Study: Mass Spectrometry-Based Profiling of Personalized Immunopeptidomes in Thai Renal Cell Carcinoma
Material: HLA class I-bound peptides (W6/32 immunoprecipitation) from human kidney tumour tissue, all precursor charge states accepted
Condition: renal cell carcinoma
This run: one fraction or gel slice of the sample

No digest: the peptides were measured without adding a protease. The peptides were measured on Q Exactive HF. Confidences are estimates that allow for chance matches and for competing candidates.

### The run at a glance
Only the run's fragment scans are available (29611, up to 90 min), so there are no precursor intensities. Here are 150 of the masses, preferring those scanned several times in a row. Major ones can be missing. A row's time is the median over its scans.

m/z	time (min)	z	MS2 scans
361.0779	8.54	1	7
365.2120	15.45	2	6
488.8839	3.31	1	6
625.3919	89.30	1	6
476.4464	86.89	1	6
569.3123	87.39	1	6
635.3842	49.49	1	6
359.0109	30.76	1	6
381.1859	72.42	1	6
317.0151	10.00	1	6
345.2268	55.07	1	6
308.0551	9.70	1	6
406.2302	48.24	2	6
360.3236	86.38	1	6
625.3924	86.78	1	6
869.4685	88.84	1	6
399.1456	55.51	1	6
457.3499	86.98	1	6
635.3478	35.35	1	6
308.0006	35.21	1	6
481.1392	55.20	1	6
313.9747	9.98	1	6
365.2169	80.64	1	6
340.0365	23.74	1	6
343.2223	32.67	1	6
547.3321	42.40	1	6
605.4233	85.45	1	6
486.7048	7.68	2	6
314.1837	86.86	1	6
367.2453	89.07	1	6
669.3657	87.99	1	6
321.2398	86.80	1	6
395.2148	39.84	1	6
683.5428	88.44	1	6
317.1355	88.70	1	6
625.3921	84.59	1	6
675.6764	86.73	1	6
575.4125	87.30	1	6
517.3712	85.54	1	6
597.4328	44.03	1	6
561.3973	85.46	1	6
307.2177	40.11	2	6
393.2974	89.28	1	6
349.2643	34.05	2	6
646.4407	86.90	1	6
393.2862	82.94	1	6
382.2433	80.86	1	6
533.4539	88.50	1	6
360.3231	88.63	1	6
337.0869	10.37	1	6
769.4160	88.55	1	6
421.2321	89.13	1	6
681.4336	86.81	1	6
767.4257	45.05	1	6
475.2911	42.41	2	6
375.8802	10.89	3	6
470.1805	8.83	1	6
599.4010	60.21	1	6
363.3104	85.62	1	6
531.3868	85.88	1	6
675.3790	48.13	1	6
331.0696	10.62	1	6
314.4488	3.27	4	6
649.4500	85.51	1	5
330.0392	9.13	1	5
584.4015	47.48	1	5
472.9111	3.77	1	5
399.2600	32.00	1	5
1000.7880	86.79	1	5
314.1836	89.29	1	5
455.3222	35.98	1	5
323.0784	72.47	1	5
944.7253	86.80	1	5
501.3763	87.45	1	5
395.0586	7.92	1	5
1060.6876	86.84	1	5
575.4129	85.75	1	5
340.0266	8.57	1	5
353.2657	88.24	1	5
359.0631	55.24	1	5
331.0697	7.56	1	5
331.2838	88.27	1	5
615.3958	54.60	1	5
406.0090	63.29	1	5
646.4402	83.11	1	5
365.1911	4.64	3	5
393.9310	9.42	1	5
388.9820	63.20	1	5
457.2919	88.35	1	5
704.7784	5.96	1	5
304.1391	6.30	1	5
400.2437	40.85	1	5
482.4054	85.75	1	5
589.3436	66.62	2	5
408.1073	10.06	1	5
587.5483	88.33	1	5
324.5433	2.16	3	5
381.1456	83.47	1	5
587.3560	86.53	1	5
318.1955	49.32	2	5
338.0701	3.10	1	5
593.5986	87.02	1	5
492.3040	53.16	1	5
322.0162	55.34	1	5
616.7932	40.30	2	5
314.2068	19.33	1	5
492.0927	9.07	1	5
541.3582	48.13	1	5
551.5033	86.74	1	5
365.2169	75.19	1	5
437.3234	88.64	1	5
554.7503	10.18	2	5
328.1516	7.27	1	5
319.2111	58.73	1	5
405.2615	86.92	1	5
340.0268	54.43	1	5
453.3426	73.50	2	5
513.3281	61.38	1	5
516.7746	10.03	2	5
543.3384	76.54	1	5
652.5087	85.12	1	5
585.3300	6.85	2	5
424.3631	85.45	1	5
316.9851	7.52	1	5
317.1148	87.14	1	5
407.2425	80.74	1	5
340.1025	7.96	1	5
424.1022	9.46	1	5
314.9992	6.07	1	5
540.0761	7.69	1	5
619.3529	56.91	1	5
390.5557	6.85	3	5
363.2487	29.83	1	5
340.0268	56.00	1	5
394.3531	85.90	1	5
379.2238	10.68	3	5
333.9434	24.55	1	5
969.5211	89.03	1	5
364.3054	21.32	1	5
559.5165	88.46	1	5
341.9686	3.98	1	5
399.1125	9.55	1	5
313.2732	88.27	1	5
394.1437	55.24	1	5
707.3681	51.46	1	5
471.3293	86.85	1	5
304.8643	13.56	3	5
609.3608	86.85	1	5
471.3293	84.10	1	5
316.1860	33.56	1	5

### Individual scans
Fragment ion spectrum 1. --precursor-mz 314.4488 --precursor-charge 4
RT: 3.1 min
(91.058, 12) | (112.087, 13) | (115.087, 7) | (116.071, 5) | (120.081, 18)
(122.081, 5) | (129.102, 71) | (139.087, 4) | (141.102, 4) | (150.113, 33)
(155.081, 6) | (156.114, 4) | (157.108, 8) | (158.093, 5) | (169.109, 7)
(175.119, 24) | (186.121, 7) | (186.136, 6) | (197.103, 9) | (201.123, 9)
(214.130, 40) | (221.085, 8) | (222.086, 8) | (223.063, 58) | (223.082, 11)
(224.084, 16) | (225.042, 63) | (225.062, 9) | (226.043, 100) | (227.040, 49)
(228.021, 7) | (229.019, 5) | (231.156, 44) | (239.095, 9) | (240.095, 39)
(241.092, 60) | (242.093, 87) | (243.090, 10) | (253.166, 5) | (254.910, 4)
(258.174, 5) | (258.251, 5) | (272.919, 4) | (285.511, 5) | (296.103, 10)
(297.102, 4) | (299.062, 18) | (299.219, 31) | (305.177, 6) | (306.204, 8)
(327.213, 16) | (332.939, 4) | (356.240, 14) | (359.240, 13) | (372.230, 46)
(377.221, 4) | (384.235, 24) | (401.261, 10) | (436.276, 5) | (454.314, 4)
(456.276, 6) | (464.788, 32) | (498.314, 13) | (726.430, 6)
Top hit: RGIGKDIRALR (confidence 0.99)
Fragment ions: [(112.087, "imm(R-NH3)"), (157.108, "y1-H2O+"), (158.093, "y1-NH3+"), (175.119, "y1+"), (186.136, "a2+"), (197.103, "b2-NH3+"), (214.130, "b2+"), (258.174, "y4++"), (299.219, "a3+"), (305.177, "b6-H2O++"), (306.204, "y5-NH3++"), (327.213, "b3+"), (356.240, "a4+"), (359.240, "y3+"), (372.230, "y6++"), (384.235, "b4+"), (436.276, "y7++"), (454.314, "int(IRAL)"), (456.276, "y8-NH3++"), (464.788, "y8++"), (498.314, "y4-NH3+"), (726.430, "y6-NH3+")]

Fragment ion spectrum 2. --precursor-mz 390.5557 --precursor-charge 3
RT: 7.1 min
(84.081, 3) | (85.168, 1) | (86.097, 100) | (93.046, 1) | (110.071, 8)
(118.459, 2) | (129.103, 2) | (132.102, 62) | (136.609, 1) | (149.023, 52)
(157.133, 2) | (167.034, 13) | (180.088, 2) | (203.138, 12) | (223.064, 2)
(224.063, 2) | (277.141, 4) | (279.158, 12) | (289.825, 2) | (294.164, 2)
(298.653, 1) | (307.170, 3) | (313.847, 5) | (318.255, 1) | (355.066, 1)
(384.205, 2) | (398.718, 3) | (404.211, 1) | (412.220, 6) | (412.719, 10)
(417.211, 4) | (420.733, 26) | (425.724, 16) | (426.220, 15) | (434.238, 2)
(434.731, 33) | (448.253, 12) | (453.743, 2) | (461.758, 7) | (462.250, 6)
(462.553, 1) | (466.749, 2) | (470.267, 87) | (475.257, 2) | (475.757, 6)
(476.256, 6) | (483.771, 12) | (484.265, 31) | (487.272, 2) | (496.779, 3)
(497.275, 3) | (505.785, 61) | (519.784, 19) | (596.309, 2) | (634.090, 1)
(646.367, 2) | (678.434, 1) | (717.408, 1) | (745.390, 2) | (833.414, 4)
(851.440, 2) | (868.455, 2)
Top hit: HRYRPGTVAL (confidence 0.99)
Fragment ions: [(86.097, "imm(L/I)"), (110.071, "imm(H)"), (132.102, "y1+"), (203.138, "y2+"), (277.141, "b2-NH3+"), (294.164, "b2+"), (298.653, "b4-NH3++"), (307.170, "b4++"), (384.205, "b6++"), (425.724, "b7-H2O++"), (426.220, "b7-NH3++"), (434.731, "b7++"), (475.257, "b8-H2O++"), (475.757, "b8-NH3++"), (476.256, "b8-NH3++ isotope"), (484.265, "b8++"), (519.784, "b9++"), (596.309, "b4-NH3+"), (868.455, "b7+")]

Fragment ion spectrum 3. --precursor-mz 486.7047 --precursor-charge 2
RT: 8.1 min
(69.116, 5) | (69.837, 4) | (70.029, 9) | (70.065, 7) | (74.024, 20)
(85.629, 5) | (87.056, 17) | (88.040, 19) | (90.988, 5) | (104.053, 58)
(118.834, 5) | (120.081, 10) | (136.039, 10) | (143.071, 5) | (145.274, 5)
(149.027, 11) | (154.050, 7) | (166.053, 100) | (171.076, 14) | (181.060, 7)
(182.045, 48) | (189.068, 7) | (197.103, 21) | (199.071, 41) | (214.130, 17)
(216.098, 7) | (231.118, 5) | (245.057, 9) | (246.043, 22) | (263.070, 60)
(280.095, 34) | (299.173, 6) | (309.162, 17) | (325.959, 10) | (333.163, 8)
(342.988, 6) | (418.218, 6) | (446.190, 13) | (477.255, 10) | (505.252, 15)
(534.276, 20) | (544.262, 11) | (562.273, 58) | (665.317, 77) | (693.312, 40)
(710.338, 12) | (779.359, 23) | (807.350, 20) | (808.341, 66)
Top hit: GRFGSGMNM(+15.99) (confidence 0.99)
Fragment ions: [(87.056, "imm(N)"), (104.053, "imm(M)"), (120.081, "imm(F)"), (166.053, "y1+"), (189.068, "int(GM)"), (197.103, "b2-NH3+"), (214.130, "b2+"), (216.098, "y2-CH4SO+"), (263.070, "y2-NH3+"), (280.095, "y2+"), (418.218, "b4+"), (477.255, "a5+"), (505.252, "b5+"), (534.276, "a6+"), (544.262, "b6-H2O+"), (562.273, "b6+"), (665.317, "a7+"), (693.312, "b7+"), (779.359, "a8+"), (807.350, "b8+")]

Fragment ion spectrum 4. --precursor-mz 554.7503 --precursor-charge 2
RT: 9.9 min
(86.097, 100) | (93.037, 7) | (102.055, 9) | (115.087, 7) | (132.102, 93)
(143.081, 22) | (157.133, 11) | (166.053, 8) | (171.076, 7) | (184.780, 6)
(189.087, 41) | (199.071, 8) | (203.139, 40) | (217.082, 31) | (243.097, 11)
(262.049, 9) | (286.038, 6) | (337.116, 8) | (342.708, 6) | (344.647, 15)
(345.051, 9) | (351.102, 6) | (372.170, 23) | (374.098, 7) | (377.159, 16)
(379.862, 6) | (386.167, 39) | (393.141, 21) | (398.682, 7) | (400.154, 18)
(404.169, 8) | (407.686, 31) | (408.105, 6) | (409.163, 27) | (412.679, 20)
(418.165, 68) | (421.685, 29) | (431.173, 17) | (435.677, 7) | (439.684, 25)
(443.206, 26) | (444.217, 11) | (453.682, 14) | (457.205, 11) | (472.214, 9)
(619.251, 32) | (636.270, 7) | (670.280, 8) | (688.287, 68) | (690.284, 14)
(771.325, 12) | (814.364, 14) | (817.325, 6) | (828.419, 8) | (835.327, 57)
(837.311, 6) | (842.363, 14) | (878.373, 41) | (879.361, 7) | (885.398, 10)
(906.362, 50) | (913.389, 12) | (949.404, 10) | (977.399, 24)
Top hit: SEAREDM(+15.99)AAL (confidence 0.99)
Fragment ions: [(86.097, "imm(L/I)"), (102.055, "imm(E)"), (115.087, "int(AA-CO)"), (132.102, "y1+"), (143.081, "int(AA)"), (189.087, "a2+"), (199.071, "b2-H2O+"), (203.139, "y2+"), (217.082, "b2+"), (344.647, "b6++"), (409.163, "b7-H2O++"), (418.165, "b7++"), (444.217, "b4+"), (453.682, "b8++"), (472.214, "int(ARED)"), (670.280, "b6-H2O+"), (688.287, "b6+"), (771.325, "b7-CH4SO+"), (828.419, "y8-CH4SO+"), (835.327, "b7+"), (842.363, "b8-CH4SO+"), (906.362, "b8+"), (949.404, "a9+"), (977.399, "b9+")]

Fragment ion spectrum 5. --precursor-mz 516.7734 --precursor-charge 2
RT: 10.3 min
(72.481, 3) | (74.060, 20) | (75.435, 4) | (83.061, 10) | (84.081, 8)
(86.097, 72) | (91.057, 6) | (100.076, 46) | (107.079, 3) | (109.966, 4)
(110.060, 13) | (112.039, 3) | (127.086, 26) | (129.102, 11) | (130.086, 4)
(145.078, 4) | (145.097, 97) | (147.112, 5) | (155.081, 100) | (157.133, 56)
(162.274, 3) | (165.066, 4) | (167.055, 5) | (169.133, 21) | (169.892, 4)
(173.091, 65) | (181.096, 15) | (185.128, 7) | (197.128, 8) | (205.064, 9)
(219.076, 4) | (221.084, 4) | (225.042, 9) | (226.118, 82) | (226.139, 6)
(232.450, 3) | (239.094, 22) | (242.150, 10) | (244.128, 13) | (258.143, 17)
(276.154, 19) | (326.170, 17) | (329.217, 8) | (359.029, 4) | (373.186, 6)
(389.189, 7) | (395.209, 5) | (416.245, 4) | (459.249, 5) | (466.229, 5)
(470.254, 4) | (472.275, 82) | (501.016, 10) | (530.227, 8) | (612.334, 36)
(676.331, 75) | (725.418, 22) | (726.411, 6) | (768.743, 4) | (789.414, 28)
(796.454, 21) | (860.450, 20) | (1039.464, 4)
Top hit: ATAIGM(+15.99)PVEK (confidence 0.99)
Fragment ions: [(74.060, "imm(T)"), (84.081, "imm(K-NH3)"), (86.097, "imm(L/I)"), (129.102, "y1-H2O+"), (130.086, "y1-NH3+"), (145.097, "a2+"), (147.112, "y1+"), (155.081, "b2-H2O+"), (157.133, "int(AI-CO)"), (169.133, "int(PV-CO)"), (173.091, "b2+"), (185.128, "int(AI)"), (197.128, "int(PV)"), (205.064, "int(GM(+15.99))"), (226.118, "b3-H2O+"), (242.150, "int(AIG)"), (244.128, "b3+"), (258.143, "y2-H2O+"), (276.154, "y2+"), (326.170, "int(PVE)"), (395.209, "y7++"), (472.275, "y4+"), (612.334, "y6-CH4SO+"), (676.331, "y6+"), (725.418, "y7-CH4SO+"), (789.414, "y7+"), (796.454, "y8-CH4SO+"), (860.450, "y8+")]

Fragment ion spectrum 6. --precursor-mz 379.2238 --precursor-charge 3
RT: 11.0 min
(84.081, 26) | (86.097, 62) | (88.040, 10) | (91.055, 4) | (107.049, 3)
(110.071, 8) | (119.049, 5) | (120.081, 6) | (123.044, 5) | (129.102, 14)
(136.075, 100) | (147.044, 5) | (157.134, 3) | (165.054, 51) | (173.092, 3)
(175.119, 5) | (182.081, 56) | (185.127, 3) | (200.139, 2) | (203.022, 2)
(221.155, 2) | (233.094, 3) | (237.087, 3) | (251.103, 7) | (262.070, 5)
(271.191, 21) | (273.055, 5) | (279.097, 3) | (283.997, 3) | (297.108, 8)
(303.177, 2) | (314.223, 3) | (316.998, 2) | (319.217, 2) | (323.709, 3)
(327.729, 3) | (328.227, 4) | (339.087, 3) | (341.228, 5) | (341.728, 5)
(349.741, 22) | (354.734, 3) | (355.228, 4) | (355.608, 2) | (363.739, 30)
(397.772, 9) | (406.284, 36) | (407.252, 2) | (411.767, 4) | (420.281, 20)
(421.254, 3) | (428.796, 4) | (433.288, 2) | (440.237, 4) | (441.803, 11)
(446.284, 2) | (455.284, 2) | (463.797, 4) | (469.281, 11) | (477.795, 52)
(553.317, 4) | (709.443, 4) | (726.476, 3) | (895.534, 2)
Top hit: RRKLTALDY (confidence 0.99)
Fragment ions: [(84.081, "imm(K-NH3)"), (86.097, "imm(L/I)"), (88.040, "imm(D)"), (136.075, "imm(Y)"), (157.134, "int(AL-CO)"), (173.092, "int(TA)"), (182.081, "y1+"), (185.127, "int(AL)"), (221.155, "b3++"), (279.097, "y2-H2O+"), (297.108, "y2+"), (319.217, "b5-H2O++"), (354.734, "b6-H2O++"), (355.228, "b6-NH3++"), (363.739, "b6++"), (411.767, "b7-NH3++"), (420.281, "b7++"), (469.281, "b8-NH3++"), (477.795, "b8++"), (709.443, "b6-NH3+"), (726.476, "b6+")]

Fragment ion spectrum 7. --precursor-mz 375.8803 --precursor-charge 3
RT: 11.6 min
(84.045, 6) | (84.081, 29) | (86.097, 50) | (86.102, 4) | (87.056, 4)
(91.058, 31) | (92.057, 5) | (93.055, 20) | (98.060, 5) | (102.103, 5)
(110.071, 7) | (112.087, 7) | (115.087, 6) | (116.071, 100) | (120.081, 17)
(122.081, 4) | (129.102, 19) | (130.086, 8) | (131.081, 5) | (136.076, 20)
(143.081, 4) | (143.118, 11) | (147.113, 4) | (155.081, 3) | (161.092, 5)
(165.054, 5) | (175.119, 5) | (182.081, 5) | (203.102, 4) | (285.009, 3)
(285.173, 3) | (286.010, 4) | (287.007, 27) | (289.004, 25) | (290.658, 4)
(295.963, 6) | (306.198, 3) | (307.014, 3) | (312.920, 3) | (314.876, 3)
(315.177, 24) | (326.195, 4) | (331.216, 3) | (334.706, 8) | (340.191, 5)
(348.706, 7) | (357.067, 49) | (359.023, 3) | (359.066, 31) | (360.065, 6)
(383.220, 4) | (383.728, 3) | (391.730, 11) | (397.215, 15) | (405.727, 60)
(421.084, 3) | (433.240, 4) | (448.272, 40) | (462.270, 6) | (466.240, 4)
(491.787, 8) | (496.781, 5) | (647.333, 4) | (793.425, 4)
Top hit: RRHFVNLSP (confidence 0.98)
Fragment ions: [(86.097, "imm(L/I)"), (87.056, "imm(N)"), (98.060, "y1-H2O+"), (110.071, "imm(H)"), (112.087, "imm(R-NH3)"), (116.071, "y1+"), (120.081, "imm(F)"), (203.102, "y2+"), (290.658, "b4-NH3++"), (340.191, "b5-NH3++"), (348.706, "b5++"), (397.215, "b6-NH3++"), (405.727, "b6++"), (433.240, "b3-NH3+"), (462.270, "b7++"), (496.781, "b8-H2O++"), (793.425, "b6-NH3+")]

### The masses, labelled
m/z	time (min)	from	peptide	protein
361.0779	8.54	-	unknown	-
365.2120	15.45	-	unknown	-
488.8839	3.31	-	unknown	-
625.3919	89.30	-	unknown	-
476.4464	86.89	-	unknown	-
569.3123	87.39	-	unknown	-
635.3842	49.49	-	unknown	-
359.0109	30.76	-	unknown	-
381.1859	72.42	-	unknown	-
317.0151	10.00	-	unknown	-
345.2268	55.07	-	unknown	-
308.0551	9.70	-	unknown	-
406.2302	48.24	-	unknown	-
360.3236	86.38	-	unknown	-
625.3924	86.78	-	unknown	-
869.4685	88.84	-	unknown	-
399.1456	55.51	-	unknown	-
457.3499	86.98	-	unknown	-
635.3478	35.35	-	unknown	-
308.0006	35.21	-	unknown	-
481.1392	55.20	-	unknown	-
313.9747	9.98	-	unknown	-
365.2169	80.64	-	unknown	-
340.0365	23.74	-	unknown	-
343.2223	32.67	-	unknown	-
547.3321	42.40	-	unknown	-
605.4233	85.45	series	probably an ethoxylated polymer, in a series with steps of C2H4O	-
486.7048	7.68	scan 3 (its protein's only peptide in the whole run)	GRFGSGMNM(+15.99)	HNRNPM (rests on one peptide)
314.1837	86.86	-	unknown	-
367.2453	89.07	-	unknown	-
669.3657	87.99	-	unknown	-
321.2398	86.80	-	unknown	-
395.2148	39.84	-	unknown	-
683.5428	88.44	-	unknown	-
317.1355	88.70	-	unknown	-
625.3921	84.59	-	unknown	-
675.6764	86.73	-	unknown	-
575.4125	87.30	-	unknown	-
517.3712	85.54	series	probably an ethoxylated polymer, in a series with steps of C2H4O	-
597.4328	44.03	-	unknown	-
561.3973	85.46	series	probably an ethoxylated polymer, in a series with steps of C2H4O	-
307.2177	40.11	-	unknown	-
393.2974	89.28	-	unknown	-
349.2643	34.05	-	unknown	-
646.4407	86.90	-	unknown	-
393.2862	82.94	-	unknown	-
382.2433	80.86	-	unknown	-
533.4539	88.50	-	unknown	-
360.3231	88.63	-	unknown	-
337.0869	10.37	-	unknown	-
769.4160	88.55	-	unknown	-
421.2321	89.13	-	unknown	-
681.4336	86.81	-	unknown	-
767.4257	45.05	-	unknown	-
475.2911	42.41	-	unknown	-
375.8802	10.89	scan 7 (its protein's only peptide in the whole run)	RRHFVNLSP	CD163 (rests on one peptide)
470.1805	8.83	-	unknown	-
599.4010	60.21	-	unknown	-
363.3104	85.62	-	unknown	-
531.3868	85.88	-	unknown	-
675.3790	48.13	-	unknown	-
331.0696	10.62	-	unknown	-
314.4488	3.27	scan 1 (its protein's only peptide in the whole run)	RGIGKDIRALR	APOL1 (rests on one peptide)
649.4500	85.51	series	probably an ethoxylated polymer, in a series with steps of C2H4O	-
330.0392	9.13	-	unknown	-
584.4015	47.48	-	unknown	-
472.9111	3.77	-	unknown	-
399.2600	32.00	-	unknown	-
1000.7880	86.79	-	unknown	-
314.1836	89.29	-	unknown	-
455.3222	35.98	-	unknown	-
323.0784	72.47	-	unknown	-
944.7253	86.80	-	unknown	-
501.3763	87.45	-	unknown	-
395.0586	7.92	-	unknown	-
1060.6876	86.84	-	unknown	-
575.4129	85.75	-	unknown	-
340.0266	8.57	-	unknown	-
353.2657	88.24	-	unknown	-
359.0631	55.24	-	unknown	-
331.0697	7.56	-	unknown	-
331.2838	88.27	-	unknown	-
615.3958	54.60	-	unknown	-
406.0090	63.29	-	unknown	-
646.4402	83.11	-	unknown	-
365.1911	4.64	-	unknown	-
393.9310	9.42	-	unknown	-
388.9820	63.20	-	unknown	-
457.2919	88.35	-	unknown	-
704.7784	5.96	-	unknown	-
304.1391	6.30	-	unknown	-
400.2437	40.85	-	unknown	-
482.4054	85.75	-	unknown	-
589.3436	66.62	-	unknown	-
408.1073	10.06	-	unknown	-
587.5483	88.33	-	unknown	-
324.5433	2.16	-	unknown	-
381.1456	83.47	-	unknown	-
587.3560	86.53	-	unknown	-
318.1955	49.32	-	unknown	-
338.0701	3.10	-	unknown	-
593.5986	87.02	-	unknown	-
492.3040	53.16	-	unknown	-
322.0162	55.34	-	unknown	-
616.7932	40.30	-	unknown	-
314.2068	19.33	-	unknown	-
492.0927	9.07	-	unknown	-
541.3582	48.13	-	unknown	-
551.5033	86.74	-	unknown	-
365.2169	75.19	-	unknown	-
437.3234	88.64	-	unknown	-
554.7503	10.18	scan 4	SEAREDM(+15.99)AAL	TUBA1A (or a close relative)
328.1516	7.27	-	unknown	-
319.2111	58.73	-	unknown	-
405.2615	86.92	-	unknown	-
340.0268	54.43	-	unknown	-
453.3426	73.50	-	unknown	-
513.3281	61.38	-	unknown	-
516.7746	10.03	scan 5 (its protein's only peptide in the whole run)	ATAIGM(+15.99)PVEK	MFSD10 (rests on one peptide)
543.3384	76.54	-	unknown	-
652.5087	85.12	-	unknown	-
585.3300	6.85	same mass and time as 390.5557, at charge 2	HRYRPGTVAL	H3-3A (or a close relative)
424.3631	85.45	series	probably an ethoxylated polymer, in a series with steps of C2H4O	-
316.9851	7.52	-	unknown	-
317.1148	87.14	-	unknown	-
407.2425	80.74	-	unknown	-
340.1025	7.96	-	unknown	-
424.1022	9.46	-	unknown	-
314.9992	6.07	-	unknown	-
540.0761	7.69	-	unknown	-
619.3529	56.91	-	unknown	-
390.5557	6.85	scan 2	HRYRPGTVAL	H3-3A (or a close relative)
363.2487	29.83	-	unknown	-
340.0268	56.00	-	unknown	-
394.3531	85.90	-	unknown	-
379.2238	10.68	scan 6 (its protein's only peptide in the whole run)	RRKLTALDY	RTRAF (rests on one peptide)
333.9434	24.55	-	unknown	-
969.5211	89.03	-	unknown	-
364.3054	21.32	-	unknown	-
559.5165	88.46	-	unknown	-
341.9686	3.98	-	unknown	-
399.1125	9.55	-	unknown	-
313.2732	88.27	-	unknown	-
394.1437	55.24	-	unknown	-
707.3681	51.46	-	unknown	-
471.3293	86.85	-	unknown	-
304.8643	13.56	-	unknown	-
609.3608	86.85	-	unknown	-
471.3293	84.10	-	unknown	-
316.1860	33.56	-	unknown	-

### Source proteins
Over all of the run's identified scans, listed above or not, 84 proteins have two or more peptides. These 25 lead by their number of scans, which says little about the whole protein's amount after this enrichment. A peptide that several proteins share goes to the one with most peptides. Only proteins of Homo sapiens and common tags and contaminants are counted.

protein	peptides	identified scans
Plectin (PLEC, Q15149)	6	6
Heat shock protein HSP 90-alpha (HSP90AA1, P07900)	3	6
Transcriptional regulator ATRX (ATRX, P46100)	4	5
Interleukin enhancer-binding factor 3 (ILF3, Q12906)	3	5
Perilipin-2 (PLIN2, Q99541)	3	5
EH domain-containing protein 2 (EHD2, Q9NZN4)	2	5
Protein PRRC2C (PRRC2C, Q9Y520)	4	4
Spectrin beta chain, non-erythrocytic 1 (SPTBN1, Q01082)	3	4
Heterogeneous nuclear ribonucleoprotein K (HNRNPK, P61978)	3	4
A-kinase anchor protein 12 (AKAP12, Q02952)	3	4
Keratin, type I cytoskeletal 18 (KRT18, P05783)	3	4
Alpha-enolase (ENO1, P06733)	3	4
Tubulin alpha-1A chain (TUBA1A, Q71U36) (or a close relative)	3	4
Catenin beta-1 (CTNNB1, P35222)	3	4
Sorbin and SH3 domain-containing protein 1 (SORBS1, Q9BX66)	2	4
SERPINE1 mRNA-binding protein 1 (SERBP1, Q8NC51)	2	4
Vimentin (VIM, P08670)	2	4
Transcription factor BTF3 (BTF3, P20290) (or a close relative)	2	4
Glyoxylate reductase/hydroxypyruvate reductase (GRHPR, Q9UBQ7)	2	4
Histone deacetylase 1 (HDAC1, Q13547)	2	4
Protein mono-ADP-ribosyltransferase PARP14 (PARP14, Q460N5)	3	3
Clathrin heavy chain 1 (CLTC, Q00610)	3	3
Fibrinogen alpha chain (FGA, P02671)	3	3
Ribosome-binding protein 1 (RRBP1, Q9P2E9)	3	3
Spectrin alpha chain, non-erythrocytic 1 (SPTAN1, Q13813)	3	3